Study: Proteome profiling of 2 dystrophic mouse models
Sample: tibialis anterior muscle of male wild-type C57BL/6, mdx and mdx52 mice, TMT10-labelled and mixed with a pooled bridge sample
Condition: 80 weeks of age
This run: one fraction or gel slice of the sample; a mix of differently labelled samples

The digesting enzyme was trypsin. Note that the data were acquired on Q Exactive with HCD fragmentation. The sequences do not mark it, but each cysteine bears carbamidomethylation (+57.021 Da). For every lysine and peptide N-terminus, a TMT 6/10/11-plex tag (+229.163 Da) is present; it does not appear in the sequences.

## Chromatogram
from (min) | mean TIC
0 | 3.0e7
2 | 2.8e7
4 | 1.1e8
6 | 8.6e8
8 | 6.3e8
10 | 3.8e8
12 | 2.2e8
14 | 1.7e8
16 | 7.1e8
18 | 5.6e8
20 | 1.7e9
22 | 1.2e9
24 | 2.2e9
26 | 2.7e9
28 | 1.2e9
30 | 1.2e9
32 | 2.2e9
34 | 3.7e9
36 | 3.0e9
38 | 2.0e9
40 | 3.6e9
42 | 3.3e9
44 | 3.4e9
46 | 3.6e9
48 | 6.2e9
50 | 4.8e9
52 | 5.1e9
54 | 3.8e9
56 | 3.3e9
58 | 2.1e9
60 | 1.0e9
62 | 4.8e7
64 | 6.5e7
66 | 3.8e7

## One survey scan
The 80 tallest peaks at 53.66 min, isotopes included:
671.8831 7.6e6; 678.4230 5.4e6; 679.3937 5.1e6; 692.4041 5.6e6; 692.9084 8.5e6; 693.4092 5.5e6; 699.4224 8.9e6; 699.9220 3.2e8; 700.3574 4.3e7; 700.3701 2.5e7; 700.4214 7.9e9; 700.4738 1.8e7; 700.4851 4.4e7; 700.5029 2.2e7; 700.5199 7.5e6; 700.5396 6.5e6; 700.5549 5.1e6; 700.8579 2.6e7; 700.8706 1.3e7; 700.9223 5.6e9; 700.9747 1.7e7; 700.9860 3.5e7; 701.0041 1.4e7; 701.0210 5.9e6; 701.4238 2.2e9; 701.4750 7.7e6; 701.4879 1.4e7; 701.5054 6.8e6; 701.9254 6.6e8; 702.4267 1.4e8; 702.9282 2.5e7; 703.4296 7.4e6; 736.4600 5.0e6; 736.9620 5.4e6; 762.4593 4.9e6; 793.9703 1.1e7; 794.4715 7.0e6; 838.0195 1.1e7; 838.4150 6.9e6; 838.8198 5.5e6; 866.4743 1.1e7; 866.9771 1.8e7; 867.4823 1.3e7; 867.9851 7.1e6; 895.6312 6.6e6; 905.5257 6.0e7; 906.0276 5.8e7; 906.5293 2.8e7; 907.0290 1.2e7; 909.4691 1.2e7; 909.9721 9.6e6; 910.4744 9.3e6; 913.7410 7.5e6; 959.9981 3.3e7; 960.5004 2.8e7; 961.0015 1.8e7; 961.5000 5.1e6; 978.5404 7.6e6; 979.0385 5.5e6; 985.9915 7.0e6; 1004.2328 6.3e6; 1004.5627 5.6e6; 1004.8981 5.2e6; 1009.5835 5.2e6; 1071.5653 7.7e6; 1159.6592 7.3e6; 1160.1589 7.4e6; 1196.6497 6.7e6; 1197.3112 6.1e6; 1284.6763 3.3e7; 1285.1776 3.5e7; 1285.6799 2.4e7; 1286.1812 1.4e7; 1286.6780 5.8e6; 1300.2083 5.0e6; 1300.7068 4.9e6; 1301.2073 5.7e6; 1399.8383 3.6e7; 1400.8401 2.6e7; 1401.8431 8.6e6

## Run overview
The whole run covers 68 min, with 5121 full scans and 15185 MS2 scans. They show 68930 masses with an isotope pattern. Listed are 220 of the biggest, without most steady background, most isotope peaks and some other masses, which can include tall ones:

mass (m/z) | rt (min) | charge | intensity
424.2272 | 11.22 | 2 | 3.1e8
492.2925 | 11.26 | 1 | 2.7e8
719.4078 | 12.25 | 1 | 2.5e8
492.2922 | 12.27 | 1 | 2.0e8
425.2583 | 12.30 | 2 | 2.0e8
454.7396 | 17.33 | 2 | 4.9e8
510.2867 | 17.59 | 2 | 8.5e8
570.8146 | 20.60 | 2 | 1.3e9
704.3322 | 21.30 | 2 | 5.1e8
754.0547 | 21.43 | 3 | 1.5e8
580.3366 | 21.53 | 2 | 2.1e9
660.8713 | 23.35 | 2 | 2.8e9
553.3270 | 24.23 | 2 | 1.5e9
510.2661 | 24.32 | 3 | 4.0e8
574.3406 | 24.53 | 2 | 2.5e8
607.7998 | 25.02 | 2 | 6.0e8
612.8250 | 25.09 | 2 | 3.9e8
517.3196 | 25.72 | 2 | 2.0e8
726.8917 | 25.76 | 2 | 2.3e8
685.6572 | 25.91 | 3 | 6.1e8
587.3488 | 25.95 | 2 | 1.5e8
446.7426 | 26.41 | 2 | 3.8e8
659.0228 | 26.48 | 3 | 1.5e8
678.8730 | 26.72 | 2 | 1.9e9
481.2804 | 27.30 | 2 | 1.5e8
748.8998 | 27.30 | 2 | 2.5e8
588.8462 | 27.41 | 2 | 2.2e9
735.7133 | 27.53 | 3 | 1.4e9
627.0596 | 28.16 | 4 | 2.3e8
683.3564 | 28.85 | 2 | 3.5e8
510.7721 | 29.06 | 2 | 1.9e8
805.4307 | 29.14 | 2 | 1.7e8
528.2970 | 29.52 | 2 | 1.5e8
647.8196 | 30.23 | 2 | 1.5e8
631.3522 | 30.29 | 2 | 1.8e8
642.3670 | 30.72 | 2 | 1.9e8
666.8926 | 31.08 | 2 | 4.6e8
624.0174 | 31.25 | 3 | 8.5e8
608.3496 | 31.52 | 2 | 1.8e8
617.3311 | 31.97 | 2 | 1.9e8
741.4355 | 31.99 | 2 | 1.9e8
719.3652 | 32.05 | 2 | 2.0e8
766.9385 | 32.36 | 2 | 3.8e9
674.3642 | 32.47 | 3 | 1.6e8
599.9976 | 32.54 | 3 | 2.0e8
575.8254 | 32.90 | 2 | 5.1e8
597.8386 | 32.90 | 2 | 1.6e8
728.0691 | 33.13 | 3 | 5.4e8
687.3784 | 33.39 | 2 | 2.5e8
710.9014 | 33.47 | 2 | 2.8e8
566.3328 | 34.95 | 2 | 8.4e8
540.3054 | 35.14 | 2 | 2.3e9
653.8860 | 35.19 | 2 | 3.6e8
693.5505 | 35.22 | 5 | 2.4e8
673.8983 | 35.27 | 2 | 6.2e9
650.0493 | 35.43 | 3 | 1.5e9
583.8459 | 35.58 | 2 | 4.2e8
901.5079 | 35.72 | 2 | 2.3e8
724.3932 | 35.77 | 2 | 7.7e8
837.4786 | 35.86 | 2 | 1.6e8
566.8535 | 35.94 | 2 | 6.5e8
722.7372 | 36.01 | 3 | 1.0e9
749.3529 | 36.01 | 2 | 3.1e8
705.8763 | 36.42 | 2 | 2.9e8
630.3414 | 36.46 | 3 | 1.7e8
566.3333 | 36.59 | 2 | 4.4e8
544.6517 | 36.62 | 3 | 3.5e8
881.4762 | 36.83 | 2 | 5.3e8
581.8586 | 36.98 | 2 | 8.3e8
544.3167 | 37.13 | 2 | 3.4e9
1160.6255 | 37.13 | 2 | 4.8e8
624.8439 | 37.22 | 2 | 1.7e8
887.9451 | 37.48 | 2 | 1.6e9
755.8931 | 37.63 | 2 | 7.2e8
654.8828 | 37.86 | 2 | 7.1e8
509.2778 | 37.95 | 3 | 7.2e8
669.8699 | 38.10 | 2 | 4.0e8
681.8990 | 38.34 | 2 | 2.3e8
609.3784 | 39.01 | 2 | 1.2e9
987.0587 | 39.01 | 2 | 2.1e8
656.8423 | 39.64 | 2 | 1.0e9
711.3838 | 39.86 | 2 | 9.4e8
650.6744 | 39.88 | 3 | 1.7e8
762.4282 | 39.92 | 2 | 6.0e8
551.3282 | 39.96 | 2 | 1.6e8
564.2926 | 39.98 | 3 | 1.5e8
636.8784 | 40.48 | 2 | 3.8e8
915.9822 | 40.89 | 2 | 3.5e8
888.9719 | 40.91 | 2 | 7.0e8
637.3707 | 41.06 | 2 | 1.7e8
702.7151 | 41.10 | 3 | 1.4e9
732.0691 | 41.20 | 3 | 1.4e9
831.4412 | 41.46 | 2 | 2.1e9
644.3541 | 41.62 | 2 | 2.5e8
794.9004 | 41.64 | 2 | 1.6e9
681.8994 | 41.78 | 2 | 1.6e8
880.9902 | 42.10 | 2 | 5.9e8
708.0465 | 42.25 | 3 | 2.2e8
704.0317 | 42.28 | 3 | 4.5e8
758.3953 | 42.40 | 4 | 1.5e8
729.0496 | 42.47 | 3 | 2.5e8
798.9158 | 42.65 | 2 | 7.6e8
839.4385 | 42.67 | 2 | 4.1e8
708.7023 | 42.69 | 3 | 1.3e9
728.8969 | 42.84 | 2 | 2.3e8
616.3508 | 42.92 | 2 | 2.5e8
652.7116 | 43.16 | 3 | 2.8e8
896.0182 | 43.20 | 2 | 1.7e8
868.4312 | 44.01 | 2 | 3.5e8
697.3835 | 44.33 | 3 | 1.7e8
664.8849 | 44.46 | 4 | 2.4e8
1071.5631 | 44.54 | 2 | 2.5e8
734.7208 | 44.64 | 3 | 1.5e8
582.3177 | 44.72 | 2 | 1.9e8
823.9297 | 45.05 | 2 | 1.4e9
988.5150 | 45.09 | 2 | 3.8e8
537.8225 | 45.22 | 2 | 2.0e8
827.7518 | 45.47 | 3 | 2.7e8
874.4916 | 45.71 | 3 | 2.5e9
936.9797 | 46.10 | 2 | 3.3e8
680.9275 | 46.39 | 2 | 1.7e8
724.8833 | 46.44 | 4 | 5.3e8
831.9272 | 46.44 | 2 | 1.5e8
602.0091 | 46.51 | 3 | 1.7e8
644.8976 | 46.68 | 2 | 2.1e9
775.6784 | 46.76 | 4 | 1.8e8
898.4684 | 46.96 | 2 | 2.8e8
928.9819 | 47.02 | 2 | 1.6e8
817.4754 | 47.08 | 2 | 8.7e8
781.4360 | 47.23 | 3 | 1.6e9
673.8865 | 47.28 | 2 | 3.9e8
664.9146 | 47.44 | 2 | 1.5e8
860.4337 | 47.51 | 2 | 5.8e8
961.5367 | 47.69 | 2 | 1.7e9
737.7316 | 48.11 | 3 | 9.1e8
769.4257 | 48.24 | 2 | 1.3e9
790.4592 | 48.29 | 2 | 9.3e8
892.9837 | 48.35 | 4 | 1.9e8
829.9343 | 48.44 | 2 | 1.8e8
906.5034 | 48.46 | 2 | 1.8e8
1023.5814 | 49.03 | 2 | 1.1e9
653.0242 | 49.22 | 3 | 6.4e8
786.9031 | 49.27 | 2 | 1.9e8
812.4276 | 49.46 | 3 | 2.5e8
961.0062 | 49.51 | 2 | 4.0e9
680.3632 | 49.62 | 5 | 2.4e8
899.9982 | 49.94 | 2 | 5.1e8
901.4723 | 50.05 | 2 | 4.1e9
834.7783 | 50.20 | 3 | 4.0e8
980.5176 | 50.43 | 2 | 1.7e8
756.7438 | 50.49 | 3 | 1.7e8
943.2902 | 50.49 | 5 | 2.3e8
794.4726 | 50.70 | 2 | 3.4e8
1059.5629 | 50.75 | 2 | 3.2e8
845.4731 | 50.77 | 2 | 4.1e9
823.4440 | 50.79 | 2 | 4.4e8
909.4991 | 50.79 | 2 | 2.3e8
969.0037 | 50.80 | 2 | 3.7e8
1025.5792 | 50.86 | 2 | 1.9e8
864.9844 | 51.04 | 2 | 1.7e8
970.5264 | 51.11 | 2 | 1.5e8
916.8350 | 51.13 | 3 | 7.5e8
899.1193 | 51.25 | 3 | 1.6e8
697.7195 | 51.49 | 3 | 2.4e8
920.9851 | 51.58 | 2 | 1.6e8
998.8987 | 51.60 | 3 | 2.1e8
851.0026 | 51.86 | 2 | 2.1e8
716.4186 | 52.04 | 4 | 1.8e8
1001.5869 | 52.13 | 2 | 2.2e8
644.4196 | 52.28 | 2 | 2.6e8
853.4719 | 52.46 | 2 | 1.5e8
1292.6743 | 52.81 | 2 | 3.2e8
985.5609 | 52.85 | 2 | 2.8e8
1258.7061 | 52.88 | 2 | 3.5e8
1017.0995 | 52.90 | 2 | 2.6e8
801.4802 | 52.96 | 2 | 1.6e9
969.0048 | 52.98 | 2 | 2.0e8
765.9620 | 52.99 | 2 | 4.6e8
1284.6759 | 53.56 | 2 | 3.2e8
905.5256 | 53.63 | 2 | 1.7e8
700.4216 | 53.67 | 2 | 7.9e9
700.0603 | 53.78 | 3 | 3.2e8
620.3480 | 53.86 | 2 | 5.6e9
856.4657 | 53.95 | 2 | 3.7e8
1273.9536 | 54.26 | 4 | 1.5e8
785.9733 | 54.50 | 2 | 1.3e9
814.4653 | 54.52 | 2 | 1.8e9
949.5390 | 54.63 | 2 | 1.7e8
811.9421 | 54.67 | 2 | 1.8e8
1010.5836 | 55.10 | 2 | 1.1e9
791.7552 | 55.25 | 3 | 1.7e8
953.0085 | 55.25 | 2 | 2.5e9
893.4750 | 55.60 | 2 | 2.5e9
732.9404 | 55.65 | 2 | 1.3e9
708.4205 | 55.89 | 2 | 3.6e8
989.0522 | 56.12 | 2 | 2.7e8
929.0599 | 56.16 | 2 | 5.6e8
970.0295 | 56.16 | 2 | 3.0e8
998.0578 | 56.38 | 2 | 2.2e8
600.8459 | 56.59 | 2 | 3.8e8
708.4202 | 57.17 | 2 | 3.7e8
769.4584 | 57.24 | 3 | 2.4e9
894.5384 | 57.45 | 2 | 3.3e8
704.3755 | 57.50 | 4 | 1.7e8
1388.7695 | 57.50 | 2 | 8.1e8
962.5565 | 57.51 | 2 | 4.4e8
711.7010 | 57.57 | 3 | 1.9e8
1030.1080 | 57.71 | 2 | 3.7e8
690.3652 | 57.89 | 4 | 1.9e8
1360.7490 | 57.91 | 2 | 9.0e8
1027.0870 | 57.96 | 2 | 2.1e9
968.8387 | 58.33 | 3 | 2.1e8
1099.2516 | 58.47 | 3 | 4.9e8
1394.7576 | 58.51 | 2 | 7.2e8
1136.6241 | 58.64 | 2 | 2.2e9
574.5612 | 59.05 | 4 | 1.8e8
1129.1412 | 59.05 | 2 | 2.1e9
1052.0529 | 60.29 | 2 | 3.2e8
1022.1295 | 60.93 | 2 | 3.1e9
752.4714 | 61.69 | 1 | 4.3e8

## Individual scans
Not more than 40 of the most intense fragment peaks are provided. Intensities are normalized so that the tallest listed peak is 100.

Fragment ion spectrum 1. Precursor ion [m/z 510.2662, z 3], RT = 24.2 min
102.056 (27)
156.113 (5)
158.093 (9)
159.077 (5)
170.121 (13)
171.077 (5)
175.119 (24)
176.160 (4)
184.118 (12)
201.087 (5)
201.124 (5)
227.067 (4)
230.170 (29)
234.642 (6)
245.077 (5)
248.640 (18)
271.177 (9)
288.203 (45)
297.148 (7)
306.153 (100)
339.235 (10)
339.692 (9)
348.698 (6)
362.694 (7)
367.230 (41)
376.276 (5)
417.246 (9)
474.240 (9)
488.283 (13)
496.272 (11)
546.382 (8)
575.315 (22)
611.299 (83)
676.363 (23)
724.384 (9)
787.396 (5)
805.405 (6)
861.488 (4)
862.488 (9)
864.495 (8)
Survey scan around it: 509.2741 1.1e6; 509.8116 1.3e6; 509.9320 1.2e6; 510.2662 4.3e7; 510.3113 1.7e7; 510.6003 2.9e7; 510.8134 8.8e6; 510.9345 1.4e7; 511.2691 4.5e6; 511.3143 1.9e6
Assigned peaks:
175.119: y_1+ +R
288.203: y_2+ +L
417.246: y_3+ +E
488.283: y_4+ +A
575.315: y_5+ +S
676.363: y_6+ +T
805.405: y_7+ +E
367.230: b_1+ +H
184.118: b_1++
496.272: b_2+ +E
248.640: b_2++
611.299: b_3+ +D
306.153: b_3++
724.384: b_4+ +L
362.694: b_4++
158.093: y_1-NH3+
271.177: y_2-NH3+
787.396: y_7-H2O+
297.148: b_3-H2O++
339.235: a_1+
159.077: int SA
201.087: int AE
227.067: int ED-H2O
245.077: int ED
102.056: imm(E)
230.170: whole tag
Plausible peptides:
* HEDLETSAELR [very high]
From: Titin (Ttn, A2ASS6)

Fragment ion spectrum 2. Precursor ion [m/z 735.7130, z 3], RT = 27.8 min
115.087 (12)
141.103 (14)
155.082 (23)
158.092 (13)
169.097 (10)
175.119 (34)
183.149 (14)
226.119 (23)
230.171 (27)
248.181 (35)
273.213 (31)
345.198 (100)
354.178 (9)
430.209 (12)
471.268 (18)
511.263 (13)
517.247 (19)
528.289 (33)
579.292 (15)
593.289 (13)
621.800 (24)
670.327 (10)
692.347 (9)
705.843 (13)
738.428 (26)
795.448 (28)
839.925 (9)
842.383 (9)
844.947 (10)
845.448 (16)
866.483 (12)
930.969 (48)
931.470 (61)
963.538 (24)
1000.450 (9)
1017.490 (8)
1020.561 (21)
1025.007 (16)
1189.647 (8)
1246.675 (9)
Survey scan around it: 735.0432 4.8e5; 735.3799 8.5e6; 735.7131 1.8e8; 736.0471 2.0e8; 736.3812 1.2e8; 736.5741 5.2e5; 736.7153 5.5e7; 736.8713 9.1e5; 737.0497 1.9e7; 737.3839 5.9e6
Assigned peaks:
175.119: y_1+ +R
471.268: y_5+
528.289: y_6+ +G
738.428: y_8+ +PI
795.448: y_9+ +G
866.483: y_10+ +A
963.538: y_11+ +P
1020.561: y_12+ +G
844.947: y_19++
930.969: y_21++ +GD
345.198: b_1+ +N[Deamidated]
517.247: b_3+ +GD
430.209: b_6++ +RGE
1017.490: b_8+ +TG
593.289: b_10++ +PA
621.800: b_11++ +G
670.327: b_12++ +P
705.843: b_13++ +A
158.092: y_1-NH3+
511.263: y_6-NH3+
842.383: b_6-NH3+
1000.450: b_8-NH3+
141.103: int PA-CO
155.082: int GP
169.097: int PA
226.119: int GPA
230.171: whole tag
845.448: y_19++ isotope
931.470: y_21++ isotope
Plausible peptides:
* N[Deamidated]GDRGETGPAGPAGPIGPAGAR [very high]
From: Collagen alpha-1(I) chain (Col1a1, P11087)

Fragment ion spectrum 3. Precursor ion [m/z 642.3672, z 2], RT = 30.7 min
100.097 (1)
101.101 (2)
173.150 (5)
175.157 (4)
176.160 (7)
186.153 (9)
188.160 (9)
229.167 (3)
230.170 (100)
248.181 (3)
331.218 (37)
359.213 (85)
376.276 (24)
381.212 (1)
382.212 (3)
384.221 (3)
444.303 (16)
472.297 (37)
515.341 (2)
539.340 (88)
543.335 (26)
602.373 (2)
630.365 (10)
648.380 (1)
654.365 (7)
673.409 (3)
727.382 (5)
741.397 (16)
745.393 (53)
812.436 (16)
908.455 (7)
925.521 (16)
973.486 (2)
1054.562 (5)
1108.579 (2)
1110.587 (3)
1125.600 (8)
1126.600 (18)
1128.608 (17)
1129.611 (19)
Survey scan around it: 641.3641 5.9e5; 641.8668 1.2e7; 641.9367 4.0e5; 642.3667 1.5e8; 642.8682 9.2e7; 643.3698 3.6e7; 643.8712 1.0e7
Assigned peaks:
376.276: y_1+ +K
539.340: y_2+ +Y
654.365: y_3+ +D
741.397: y_4+ +S
812.436: y_5+ +A
925.521: y_6+ +I
359.213: b_1+ +E
472.297: b_2+ +I
543.335: b_3+ +A
630.365: b_4+ +S
745.393: b_5+ +D
908.455: b_6+ +Y
727.382: b_5-H2O+
331.218: a_1+
444.303: a_2+
515.341: a_3+
602.373: a_4+
230.170: whole tag
Plausible peptides:
* EIASDYK [very high]
From: Nebulin (Neb, A0A571BF58)

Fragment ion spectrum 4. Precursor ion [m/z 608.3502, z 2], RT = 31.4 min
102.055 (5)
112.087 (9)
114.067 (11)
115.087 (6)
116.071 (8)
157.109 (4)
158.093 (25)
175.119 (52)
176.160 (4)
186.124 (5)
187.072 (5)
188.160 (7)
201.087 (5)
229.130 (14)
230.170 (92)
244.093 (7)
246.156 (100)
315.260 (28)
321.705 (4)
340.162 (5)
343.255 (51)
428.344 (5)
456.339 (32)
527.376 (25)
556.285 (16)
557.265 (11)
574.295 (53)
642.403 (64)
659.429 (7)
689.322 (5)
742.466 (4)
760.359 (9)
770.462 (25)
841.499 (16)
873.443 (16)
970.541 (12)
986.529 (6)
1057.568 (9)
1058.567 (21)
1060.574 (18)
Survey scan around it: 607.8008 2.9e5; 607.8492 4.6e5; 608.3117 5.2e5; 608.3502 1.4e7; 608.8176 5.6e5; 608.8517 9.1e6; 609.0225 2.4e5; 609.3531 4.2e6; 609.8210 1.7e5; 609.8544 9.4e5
Assigned peaks:
175.119: y_1+ +R
246.156: y_2+ +A
574.295: y_5+ +QAE
689.322: y_6+ +D
760.359: y_7+ +A
873.443: y_8+ +L
343.255: b_1+ +L
456.339: b_2+ +L
527.376: b_3+ +A
642.403: b_4+ +D
770.462: b_5+ +Q
841.499: b_6+ +A
970.541: b_7+ +E
157.109: y_1-H2O+
158.093: y_1-NH3+
229.130: y_2-NH3+
556.285: y_5-H2O+
557.265: y_5-NH3+
315.260: a_1+
428.344: a_2+
742.466: a_5+
187.072: int AD
201.087: int AE
244.093: int DQ
102.055: imm(E)
112.087: imm(R-NH3)
230.170: whole tag
Plausible peptides:
* LLADQAEAR [very high]
From: Large ribosomal subunit protein eL19 (Rpl19, P84099)

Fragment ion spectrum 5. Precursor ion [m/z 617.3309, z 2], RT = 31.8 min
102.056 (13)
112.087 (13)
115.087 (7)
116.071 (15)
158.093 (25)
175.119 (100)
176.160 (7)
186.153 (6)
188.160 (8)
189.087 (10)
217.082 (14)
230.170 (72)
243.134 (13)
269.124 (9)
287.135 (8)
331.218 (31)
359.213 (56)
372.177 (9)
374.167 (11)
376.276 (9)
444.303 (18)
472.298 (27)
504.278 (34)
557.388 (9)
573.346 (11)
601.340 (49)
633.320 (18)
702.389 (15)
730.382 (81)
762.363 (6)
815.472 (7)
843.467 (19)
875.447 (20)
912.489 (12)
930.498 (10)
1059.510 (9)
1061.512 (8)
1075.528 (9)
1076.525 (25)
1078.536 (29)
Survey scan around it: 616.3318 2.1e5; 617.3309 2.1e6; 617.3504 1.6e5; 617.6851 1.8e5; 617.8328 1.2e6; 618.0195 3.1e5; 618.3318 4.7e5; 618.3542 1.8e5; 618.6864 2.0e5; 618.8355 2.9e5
Assigned peaks:
175.119: y_1+ +R
504.278: y_4+ +ISE
633.320: y_5+ +E
762.363: y_6+ +E
875.447: y_7+ +L
359.213: b_1+ +E
472.298: b_2+ +L
601.340: b_3+ +E
730.382: b_4+ +E
843.467: b_5+ +I
930.498: b_6+ +S
158.093: y_1-NH3+
287.135: y_2-NH3+
374.167: y_3-NH3+
912.489: b_6-H2O+
331.218: a_1+
444.303: a_2+
573.346: a_3+
702.389: a_4+
815.472: a_5+
189.087: int SE-CO
217.082: int SE
243.134: int LE
372.177: int LEE
102.056: imm(E)
112.087: imm(R-NH3)
230.170: whole tag
Plausible peptides:
* ELEEISER [low]
* ELEELSER [low]
From: Myosin-4 (Myh4, Q5SX39) (or a close relative)

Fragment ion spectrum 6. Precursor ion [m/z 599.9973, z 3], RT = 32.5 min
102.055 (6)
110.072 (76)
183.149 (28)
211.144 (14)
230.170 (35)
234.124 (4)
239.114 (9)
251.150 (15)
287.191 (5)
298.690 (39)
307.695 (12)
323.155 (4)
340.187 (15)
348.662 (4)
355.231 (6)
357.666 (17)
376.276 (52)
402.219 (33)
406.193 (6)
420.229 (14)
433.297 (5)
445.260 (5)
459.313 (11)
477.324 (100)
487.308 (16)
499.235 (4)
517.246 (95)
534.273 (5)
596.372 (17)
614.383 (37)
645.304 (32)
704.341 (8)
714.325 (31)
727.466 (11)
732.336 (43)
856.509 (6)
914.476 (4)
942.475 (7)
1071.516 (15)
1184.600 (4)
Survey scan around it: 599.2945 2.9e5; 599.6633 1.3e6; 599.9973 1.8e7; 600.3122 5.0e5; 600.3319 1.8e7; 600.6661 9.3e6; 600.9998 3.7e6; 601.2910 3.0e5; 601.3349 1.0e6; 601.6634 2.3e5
Assigned peaks:
376.276: y_1+ +K
477.324: y_2+ +T
614.383: y_3+ +H
307.695: y_3++
727.466: y_4+ +L
856.509: y_5+ +E
287.191: b_1+ +G
402.219: b_2+ +D
517.246: b_3+ +N[Deamidated]
645.304: b_4+ +Q
732.336: b_5+ +S
942.475: b_7+ +PI
1071.516: b_8+ +E
1184.600: b_9+ +L
459.313: y_2-H2O+
596.372: y_3-H2O+
298.690: y_3-H2O++
355.231: y_4-H2O++
499.235: b_3-H2O+
714.325: b_5-H2O+
704.341: a_5+
914.476: a_7+
183.149: int PI-CO
211.144: int PI
239.114: int HT
251.150: int LH
340.187: int PIE
102.055: imm(E)
110.072: imm(H)
230.170: whole tag
Plausible peptides:
* GDN[Deamidated]QSPIELHTK [very high]
From: Carbonic anhydrase 3 (Ca3, P16015)

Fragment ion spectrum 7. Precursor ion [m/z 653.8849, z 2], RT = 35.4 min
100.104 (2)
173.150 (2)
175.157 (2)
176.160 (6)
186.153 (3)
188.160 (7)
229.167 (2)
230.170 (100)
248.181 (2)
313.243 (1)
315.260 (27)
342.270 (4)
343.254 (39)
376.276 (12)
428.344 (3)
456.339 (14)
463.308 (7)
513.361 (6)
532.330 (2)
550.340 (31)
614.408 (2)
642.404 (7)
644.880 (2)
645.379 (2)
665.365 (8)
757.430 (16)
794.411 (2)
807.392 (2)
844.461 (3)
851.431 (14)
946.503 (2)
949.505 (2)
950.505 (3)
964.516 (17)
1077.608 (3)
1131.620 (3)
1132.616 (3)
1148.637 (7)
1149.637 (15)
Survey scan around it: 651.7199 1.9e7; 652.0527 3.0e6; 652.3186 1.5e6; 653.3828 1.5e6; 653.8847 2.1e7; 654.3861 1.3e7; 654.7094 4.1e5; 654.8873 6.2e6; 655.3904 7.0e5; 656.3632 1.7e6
Assigned peaks:
376.276: y_1+ +K
463.308: y_2+ +S
550.340: y_3+ +S
665.365: y_4+ +D
794.411: y_5+ +E
851.431: y_6+ +G
964.516: y_7+ +L
343.254: b_1+ +I
456.339: b_2+ +L
513.361: b_3+ +G
642.404: b_4+ +E
757.430: b_5+ +D
844.461: b_6+ +S
532.330: y_3-H2O+
946.503: y_7-H2O+
315.260: a_1+
428.344: a_2+
614.408: a_4+
644.880: precursor-H2O++
230.170: whole tag
645.379: precursor-H2O++ isotope
Plausible peptides:
* ILGEDSSK [very high]
From: Serpin B6 (Serpinb6, Q60854)

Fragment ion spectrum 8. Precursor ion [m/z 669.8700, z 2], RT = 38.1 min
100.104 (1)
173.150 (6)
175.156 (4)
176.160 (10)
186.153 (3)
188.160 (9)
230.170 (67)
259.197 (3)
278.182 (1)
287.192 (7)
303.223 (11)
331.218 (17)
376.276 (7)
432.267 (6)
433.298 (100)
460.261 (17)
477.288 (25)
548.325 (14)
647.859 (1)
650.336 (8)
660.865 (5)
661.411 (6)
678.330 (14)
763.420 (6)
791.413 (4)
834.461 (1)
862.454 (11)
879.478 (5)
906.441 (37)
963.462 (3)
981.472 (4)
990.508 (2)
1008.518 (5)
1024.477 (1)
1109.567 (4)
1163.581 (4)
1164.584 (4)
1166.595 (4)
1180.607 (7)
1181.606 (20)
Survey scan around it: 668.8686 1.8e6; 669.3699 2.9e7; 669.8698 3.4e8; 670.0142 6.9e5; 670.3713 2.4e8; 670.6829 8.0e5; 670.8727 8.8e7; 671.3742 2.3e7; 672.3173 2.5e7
Assigned peaks:
376.276: y_1+ +K
433.298: y_2+ +G
548.325: y_3+ +D
661.411: y_4+ +L
879.478: y_5+ +W[Dioxidation]
1008.518: y_6+ +E
331.218: b_1+ +T
460.261: b_2+ +E
678.330: b_3+ +W[Dioxidation]
791.413: b_4+ +L
906.441: b_5+ +D
963.462: b_6+ +G
862.454: y_5-NH3+
990.508: y_6-H2O+
303.223: a_1+
432.267: a_2+
650.336: a_3+
763.420: a_4+
660.865: precursor-H2O++
230.170: whole tag
Plausible peptides:
* TEW[Dioxidation]LDGK [high]
From: Peptidyl-prolyl cis-trans isomerase A (Ppia, P17742)

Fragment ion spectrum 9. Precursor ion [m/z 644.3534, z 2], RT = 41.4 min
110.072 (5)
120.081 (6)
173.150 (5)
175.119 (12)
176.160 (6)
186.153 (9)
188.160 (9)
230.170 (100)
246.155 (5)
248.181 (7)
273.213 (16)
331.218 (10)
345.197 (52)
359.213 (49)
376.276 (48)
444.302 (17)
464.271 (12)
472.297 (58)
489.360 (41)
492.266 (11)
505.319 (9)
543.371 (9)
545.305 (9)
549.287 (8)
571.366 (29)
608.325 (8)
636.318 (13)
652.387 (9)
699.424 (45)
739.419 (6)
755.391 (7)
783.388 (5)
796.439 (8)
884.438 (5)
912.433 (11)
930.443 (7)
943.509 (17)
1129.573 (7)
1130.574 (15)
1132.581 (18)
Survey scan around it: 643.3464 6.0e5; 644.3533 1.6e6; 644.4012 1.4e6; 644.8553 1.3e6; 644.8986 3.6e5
Assigned peaks:
376.276: y_1+ +K
505.319: y_2+ +E
652.387: y_3+ +F
739.419: y_4+ +S
796.439: y_5+ +G
943.509: y_6+ +F
345.197: b_1+ +D
492.266: b_2+ +F
549.287: b_3+ +G
636.318: b_4+ +S
783.388: b_5+ +F
912.433: b_6+ +E
464.271: a_2+
608.325: a_4+
755.391: a_5+
884.438: a_6+
120.081: imm(F)
230.170: whole tag
Plausible peptides:
* DFGSFEK [very high]
From: Superoxide dismutase [Mn], mitochondrial (Sod2, P09671)

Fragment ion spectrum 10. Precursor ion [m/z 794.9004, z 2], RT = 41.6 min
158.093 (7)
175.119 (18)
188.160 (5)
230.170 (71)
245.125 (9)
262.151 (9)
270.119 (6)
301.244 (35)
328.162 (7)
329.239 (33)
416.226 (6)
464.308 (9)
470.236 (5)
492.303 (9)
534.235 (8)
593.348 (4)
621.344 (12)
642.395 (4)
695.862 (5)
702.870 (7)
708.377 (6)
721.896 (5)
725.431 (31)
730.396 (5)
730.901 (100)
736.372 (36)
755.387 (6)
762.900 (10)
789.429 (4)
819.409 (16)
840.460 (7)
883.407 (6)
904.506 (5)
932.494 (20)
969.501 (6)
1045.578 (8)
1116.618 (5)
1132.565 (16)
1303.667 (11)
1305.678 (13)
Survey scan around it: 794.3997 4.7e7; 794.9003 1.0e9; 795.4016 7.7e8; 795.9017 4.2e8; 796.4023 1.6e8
Assigned peaks:
175.119: y_1+ +R
262.151: y_2+ +S
329.239: b_1+ +V
492.303: b_2+ +Y
621.344: b_3+ +E
736.372: b_4+ +D
883.407: b_5+ +M[Oxidation]
158.093: y_1-NH3+
245.125: y_2-NH3+
416.226: y_4-CH4SO+
642.395: y_6-CH4SO+
789.429: y_7-CH4SO+
819.409: b_5-CH4SO+
932.494: b_6-CH4SO+
1045.578: b_7-CH4SO+
1116.618: b_8-CH4SO+
301.244: a_1+
464.308: a_2+
593.348: a_3+
708.377: a_4+
762.900: precursor-CH4SO++
230.170: whole tag
Plausible peptides:
* VYEDM[Oxidation]ILAM[Oxidation]SR [very high]
From: Myomesin 2 (Myom2, Q14BI5)

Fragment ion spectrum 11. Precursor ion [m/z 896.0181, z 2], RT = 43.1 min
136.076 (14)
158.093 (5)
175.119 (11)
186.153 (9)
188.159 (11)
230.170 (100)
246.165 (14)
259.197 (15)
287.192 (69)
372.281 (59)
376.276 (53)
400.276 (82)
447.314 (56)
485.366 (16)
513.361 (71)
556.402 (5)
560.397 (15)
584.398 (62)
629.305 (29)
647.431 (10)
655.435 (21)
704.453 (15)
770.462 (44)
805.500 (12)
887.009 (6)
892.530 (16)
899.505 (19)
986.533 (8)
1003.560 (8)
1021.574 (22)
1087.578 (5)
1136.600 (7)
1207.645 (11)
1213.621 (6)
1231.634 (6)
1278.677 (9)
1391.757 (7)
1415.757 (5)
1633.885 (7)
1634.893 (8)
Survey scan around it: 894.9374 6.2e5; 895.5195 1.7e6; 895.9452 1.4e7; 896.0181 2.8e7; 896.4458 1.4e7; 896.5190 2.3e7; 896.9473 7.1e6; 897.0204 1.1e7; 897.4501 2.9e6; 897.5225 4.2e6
Assigned peaks:
376.276: y_1+ +K
447.314: y_2+ +A
560.397: y_3+ +I
647.431: y_4+ +S
704.453: y_5+ +G
805.500: y_6+ +T
892.530: y_7+ +S
1021.574: y_8+ +E
1136.600: y_9+ +D
1207.645: y_10+ +A
1278.677: y_11+ +A
1391.757: y_12+ +L
287.192: b_1+ +G
400.276: b_2+ +I
513.361: b_3+ +L
584.398: b_4+ +A
655.435: b_5+ +A
770.462: b_6+ +D
899.505: b_7+ +E
986.533: b_8+ +S
1087.578: b_9+ +T
1231.634: b_11+ +GS
1415.757: b_13+ +IA
1003.560: y_8-H2O+
1213.621: b_11-H2O+
259.197: a_1+
372.281: a_2+
485.366: a_3+
556.402: a_4+
887.009: precursor-H2O++
230.170: whole tag
Plausible peptides:
* GILAADESTGSIAK [very high]
From: Fructose-bisphosphate aldolase A (Aldoa, P05064)

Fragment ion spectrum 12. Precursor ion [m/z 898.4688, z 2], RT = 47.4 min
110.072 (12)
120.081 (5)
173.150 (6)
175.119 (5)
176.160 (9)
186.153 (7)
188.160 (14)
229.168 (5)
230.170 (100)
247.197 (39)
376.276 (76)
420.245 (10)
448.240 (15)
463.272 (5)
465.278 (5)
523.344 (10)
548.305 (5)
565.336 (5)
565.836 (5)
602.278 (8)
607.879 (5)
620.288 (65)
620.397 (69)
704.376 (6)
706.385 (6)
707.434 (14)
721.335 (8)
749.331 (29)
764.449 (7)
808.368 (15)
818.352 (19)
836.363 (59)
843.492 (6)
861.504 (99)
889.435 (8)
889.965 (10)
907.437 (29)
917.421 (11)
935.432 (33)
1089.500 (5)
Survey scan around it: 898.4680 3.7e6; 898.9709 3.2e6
Assigned peaks:
376.276: y_1+ +K
523.344: y_2+ +F
620.397: y_3+ +P
707.434: y_4+ +S
764.449: y_5+ +G
861.504: y_6+ +P
448.240: b_1+ +W[Dioxidation]
620.288: b_3+ +GD
749.331: b_4+ +E
836.363: b_5+ +S
935.432: b_6+ +V
1089.500: b_8+ +PG
843.492: y_6-H2O+
602.278: b_3-H2O+
818.352: b_5-H2O+
917.421: b_6-H2O+
420.245: a_1+
721.335: a_4+
808.368: a_5+
907.437: a_6+
120.081: imm(F)
230.170: whole tag
Plausible peptides:
* W[Dioxidation]GDESVPGSPFK [high]
From: Filamin-C (Flnc, Q8VHX6)

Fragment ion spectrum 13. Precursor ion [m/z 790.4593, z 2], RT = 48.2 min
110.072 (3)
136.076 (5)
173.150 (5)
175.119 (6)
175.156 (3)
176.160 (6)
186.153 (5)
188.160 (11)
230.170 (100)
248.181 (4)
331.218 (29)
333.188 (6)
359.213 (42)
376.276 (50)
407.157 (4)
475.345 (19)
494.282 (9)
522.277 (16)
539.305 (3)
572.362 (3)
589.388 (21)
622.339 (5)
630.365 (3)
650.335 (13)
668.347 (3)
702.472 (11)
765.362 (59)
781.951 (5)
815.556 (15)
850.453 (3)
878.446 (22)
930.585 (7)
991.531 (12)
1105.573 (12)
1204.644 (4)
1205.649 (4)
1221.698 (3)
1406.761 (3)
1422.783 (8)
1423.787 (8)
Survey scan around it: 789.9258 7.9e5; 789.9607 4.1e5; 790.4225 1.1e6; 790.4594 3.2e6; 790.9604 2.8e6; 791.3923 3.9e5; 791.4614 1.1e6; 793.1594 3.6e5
Assigned peaks:
376.276: y_1+ +K
475.345: y_2+ +V
589.388: y_3+ +N
702.472: y_4+ +L
815.556: y_5+ +L
930.585: y_6+ +D
1221.698: y_8+ +YQ
359.213: b_1+ +E
522.277: b_2+ +Y
650.335: b_3+ +Q
765.362: b_4+ +D
878.446: b_5+ +L
991.531: b_6+ +L
1105.573: b_7+ +N
1204.644: b_8+ +V
572.362: y_3-NH3+
331.218: a_1+
494.282: a_2+
622.339: a_3+
850.453: a_5+
781.951: precursor-NH3++
407.157: int YQD
136.076: imm(Y)
230.170: whole tag
1205.649: b_8+ isotope
Plausible peptides:
* EYQDLLNVK [very high]
From: Desmin (Des, P31001) (or a close relative)

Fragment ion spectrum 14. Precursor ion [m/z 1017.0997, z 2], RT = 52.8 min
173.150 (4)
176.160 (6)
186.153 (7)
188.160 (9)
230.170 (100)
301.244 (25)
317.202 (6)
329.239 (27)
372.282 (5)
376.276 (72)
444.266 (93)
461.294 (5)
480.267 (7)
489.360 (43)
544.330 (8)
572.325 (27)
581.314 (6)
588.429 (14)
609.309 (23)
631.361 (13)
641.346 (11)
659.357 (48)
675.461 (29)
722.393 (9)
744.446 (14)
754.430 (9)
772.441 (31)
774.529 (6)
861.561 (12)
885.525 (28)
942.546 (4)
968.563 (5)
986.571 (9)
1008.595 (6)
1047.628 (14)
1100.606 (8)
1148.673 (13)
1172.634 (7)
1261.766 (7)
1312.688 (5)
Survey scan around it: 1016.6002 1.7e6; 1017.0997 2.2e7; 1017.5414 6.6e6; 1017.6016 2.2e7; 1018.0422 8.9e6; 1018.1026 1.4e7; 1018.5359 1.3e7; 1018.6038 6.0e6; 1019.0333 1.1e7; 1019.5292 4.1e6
Assigned peaks:
376.276: y_1+ +K
489.360: y_2+ +I
588.429: y_3+ +V
675.461: y_4+ +S
774.529: y_5+ +V
861.561: y_6+ +S
1047.628: y_8+ +GE
1148.673: y_9+ +T
1261.766: y_10+ +L
329.239: b_1+ +V
444.266: b_2+ +D
572.325: b_3+ +Q
659.357: b_4+ +S
772.441: b_5+ +I
885.525: b_6+ +L
986.571: b_7+ +T
1172.634: b_9+ +GE
641.346: b_4-H2O+
754.430: b_5-H2O+
968.563: b_7-H2O+
301.244: a_1+
544.330: a_3+
631.361: a_4+
744.446: a_5+
1008.595: precursor-NH3++
230.170: whole tag
Plausible peptides:
* VDQSILTGESVSVIK [very high]
From: Sarcoplasmic/endoplasmic reticulum calcium ATPase 1 (Atp2a1, Q8R429) (or a close relative)

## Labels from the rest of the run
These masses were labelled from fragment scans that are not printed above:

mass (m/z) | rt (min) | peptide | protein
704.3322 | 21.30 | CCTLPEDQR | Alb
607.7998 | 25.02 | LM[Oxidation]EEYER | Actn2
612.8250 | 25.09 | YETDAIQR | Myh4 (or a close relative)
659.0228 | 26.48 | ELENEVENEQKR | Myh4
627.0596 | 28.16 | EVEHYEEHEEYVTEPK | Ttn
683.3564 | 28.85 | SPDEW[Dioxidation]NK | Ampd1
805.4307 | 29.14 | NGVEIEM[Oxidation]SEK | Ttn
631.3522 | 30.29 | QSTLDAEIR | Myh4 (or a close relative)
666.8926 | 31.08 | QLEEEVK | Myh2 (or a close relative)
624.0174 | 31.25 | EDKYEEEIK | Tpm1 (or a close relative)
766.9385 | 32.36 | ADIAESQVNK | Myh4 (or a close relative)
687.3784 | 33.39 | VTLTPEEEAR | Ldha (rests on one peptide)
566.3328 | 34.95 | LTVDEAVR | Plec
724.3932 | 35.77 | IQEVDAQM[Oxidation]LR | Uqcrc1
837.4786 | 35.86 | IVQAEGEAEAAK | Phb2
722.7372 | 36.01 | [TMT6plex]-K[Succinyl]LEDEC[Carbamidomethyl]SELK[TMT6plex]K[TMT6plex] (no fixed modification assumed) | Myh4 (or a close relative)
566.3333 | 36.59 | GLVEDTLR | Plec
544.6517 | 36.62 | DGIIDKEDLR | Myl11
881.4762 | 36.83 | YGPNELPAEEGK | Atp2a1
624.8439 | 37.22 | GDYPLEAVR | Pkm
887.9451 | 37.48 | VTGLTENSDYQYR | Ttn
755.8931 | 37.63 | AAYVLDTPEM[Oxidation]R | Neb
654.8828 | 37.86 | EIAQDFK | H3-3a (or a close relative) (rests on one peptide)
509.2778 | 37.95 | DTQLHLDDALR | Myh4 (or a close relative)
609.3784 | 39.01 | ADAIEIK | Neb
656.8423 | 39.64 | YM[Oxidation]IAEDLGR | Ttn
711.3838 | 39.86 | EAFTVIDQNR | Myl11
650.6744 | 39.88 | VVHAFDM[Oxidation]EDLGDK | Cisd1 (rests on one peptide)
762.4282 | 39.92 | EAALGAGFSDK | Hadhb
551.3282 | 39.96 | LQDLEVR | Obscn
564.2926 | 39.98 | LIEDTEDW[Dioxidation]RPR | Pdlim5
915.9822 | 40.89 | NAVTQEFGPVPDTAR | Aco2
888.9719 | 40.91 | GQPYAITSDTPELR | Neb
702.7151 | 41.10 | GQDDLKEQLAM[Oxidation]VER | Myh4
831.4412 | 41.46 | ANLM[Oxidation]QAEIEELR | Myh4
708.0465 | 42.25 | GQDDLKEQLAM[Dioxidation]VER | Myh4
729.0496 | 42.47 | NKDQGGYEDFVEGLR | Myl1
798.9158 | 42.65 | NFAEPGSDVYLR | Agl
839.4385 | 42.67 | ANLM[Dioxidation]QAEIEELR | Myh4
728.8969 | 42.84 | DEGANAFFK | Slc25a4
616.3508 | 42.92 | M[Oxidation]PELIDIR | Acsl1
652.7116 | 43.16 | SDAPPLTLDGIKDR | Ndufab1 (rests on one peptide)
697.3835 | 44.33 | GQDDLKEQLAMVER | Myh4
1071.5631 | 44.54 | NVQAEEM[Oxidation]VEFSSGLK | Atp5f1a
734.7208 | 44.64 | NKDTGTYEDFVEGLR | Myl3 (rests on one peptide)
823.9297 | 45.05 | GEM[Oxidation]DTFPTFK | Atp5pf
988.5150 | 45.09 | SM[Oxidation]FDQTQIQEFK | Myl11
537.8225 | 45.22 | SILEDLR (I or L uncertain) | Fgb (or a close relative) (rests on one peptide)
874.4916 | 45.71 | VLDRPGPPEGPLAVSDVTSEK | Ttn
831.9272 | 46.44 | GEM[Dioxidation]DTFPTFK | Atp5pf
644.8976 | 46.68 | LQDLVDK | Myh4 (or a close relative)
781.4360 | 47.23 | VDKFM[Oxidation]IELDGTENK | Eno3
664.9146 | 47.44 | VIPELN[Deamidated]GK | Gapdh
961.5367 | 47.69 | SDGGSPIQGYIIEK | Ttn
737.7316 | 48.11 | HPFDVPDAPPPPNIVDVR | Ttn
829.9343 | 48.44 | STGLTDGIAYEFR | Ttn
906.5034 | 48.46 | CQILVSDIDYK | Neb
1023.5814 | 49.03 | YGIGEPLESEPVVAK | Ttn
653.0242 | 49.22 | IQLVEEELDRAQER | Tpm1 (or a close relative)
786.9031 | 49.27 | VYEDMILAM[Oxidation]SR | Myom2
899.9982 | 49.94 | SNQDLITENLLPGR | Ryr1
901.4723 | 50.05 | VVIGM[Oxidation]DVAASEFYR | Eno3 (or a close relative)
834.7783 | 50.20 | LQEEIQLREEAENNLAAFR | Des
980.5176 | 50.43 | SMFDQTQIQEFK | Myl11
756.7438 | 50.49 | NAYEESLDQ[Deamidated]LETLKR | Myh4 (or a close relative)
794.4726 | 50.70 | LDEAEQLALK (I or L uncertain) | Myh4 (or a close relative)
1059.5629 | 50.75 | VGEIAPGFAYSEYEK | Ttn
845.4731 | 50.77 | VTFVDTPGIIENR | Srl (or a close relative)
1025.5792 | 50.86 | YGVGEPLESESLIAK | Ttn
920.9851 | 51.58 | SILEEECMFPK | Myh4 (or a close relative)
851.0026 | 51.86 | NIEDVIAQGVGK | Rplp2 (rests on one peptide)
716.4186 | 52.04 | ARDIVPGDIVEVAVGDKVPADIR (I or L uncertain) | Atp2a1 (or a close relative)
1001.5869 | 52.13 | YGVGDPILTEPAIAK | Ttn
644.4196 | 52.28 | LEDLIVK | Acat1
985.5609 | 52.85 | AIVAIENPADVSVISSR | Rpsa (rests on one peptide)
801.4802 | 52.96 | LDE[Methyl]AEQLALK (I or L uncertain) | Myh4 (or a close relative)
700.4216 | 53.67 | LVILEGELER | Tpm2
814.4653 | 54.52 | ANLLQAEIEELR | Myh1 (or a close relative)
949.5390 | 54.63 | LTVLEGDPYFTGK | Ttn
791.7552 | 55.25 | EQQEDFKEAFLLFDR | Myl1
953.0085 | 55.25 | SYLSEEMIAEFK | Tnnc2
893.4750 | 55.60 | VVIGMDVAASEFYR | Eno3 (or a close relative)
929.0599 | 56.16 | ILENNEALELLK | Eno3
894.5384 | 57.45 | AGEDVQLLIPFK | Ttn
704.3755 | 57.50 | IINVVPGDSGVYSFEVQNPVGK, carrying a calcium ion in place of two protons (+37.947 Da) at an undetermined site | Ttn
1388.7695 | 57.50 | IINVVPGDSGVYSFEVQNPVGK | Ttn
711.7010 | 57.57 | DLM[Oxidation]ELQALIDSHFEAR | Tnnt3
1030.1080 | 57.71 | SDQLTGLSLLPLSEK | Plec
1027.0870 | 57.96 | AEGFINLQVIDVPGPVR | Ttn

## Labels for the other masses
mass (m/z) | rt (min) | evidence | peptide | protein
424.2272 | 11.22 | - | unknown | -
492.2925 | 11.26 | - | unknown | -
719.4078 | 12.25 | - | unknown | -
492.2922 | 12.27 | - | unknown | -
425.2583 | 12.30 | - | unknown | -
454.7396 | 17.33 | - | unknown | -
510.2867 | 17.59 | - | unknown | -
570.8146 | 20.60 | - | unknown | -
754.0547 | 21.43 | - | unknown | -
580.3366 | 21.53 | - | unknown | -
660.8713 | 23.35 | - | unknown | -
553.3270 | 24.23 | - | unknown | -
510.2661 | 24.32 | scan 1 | HEDLETSAELR | Ttn
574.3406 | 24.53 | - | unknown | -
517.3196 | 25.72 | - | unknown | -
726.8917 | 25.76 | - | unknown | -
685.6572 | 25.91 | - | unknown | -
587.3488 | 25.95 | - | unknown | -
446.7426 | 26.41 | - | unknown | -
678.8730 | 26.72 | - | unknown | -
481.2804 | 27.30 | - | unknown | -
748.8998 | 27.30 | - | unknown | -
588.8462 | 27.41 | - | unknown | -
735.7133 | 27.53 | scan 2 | N[Deamidated]GDRGETGPAGPAGPIGPAGAR | Col1a1
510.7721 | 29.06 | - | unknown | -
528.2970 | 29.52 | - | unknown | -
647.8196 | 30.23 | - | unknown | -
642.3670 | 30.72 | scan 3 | EIASDYK | Neb
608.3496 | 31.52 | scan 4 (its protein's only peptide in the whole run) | LLADQAEAR | Rpl19 (rests on one peptide)
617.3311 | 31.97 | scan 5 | ELEEISER (I or L uncertain) | Myh4 (or a close relative)
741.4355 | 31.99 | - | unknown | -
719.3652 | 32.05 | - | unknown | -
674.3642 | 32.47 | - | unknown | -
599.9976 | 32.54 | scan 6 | GDN[Deamidated]QSPIELHTK | Ca3
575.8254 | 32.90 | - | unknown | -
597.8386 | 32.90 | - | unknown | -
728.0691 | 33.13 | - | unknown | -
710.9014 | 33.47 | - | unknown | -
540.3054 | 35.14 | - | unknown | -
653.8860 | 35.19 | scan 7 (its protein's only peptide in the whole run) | ILGEDSSK | Serpinb6 (rests on one peptide)
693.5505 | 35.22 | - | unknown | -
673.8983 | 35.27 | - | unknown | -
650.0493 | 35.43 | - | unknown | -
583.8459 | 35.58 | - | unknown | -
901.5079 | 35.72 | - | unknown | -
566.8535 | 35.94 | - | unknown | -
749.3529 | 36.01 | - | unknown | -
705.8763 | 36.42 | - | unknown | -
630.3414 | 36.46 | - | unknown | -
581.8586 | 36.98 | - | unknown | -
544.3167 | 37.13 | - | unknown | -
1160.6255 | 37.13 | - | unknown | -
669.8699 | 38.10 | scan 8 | TEW[Dioxidation]LDGK | Ppia
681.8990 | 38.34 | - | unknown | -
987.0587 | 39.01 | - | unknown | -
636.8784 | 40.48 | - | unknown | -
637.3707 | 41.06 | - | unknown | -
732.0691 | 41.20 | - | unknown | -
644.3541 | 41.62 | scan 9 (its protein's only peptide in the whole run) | DFGSFEK | Sod2 (rests on one peptide)
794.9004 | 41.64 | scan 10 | VYEDM[Oxidation]ILAM[Oxidation]SR | Myom2
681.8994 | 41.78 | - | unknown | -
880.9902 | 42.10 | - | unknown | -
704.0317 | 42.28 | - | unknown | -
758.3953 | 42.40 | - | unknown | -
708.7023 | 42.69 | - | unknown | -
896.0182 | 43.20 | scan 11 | GILAADESTGSIAK | Aldoa
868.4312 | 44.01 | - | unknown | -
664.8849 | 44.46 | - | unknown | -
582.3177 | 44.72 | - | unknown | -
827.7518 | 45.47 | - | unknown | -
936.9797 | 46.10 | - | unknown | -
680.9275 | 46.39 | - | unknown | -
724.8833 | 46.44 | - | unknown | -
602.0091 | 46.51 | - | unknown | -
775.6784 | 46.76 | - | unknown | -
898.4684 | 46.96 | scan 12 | W[Dioxidation]GDESVPGSPFK | Flnc
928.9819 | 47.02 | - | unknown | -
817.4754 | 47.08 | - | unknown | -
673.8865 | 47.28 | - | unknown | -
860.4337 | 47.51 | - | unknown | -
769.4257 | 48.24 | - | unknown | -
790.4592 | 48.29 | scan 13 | EYQDLLNVK | Des (or a close relative)
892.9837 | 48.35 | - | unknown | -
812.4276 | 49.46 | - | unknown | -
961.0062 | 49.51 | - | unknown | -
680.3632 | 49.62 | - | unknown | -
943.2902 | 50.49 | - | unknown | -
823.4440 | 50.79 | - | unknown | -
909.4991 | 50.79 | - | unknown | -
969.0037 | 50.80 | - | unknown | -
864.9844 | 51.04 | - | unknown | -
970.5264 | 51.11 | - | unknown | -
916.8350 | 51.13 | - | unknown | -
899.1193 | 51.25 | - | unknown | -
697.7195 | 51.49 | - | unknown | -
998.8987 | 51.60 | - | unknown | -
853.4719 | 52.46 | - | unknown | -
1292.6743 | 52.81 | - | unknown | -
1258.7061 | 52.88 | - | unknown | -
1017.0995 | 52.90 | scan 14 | VDQSILTGESVSVIK | Atp2a1 (or a close relative)
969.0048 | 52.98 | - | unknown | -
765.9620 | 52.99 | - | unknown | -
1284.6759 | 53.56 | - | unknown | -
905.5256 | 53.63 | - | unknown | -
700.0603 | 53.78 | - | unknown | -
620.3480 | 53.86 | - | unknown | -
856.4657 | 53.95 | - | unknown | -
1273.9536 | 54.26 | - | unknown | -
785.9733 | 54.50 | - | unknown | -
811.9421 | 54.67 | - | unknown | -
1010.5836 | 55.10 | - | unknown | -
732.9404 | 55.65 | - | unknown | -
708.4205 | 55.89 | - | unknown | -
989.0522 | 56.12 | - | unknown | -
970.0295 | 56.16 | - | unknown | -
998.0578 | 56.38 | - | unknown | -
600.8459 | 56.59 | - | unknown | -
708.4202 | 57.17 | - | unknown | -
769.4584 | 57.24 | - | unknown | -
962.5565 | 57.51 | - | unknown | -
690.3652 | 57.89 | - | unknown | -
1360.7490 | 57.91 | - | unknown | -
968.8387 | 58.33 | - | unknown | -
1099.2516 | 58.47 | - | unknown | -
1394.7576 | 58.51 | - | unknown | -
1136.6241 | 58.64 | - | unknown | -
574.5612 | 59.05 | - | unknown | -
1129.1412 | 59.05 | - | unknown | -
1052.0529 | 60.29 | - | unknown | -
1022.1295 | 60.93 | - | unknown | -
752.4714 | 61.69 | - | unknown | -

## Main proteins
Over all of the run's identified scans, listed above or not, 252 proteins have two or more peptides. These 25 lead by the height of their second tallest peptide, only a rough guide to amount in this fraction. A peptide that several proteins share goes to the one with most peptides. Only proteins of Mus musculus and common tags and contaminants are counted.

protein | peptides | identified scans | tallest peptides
Titin (Ttn, A2ASS6) | 222 | 285 | 2.5e9 2.1e9 1.7e9
Myosin-4 (Myh4, Q5SX39) | 80 | 158 | 3.8e9 2.1e9 2.1e9
Beta-enolase (Eno3, P21550) | 9 | 27 | 4.1e9 1.6e9 5.6e8
Nebulin (Neb, A0A571BF58) | 63 | 79 | 1.2e9 7.4e8 7.2e8
Actin, alpha skeletal muscle (Acta1, P68134) | 12 | 25 | 7.5e8 7.2e8 5.6e8
Tropomyosin alpha-1 chain (Tpm1, P58771) | 20 | 33 | 8.5e8 6.4e8 1.4e8
Plectin (Plec, Q9QXS1) | 27 | 29 | 8.4e8 4.4e8 3.7e8
Desmin (Des, P31001) | 13 | 14 | 9.3e8 4.0e8 4.6e7
Myosin regulatory light chain 11 (Myl11, P97457) | 17 | 22 | 9.4e8 3.8e8 3.5e8
Sarcoplasmic/endoplasmic reticulum calcium ATPase 1 (Atp2a1, Q8R429) | 17 | 29 | 5.3e8 2.6e8 1.8e8
Myosin light chain 1/3, skeletal muscle isoform (Myl1, P05977) | 7 | 13 | 2.5e8 1.7e8 2.2e7
ATP synthase F(1) complex subunit alpha, mitochondrial (Atp5f1a, Q03265) | 6 | 27 | 2.5e8 1.3e8 1.0e8
Aconitate hydratase, mitochondrial (Aco2, Q99KI0) | 12 | 14 | 3.5e8 1.3e8 4.6e7
Pyruvate kinase PKM (Pkm, P52480) | 8 | 9 | 1.7e8 1.3e8 1.3e8
Myomesin 2 (Myom2, Q14BI5) | 11 | 20 | 1.6e9 1.2e8 1.1e8
Myosin-1 (Myh1, Q5SX40) | 21 | 39 | 1.8e9 1.0e8 5.1e7
AMP deaminase 1 (Ampd1, Q3V1D3) | 6 | 11 | 3.5e8 1.0e8 1.2e7
Cytochrome b-c1 complex subunit 1, mitochondrial (Uqcrc1, Q9CZ13) | 5 | 7 | 7.7e8 9.3e7 9.2e6
Myosin-binding protein C, fast-type (Mybpc2, Q5XKE0) | 17 | 24 | 1.4e8 9.0e7 4.4e7
Fructose-bisphosphate aldolase A (Aldoa, P05064) | 10 | 12 | 1.7e8 8.0e7 7.8e7
Glycogen phosphorylase, muscle form (Pygm, Q9WUB3) | 15 | 15 | 1.4e8 7.6e7 5.8e7
Albumin (Alb, P07724) | 11 | 14 | 5.1e8 7.6e7 4.8e7
Transaldolase (Taldo1, Q93092) | 2 | 4 | 1.0e8 7.0e7
ADP/ATP translocase 1 (Slc25a4, P48962) | 2 | 2 | 2.3e8 6.9e7
Collagen alpha-1(I) chain (Col1a1, P11087) | 4 | 9 | 1.4e9 6.4e7 5.1e6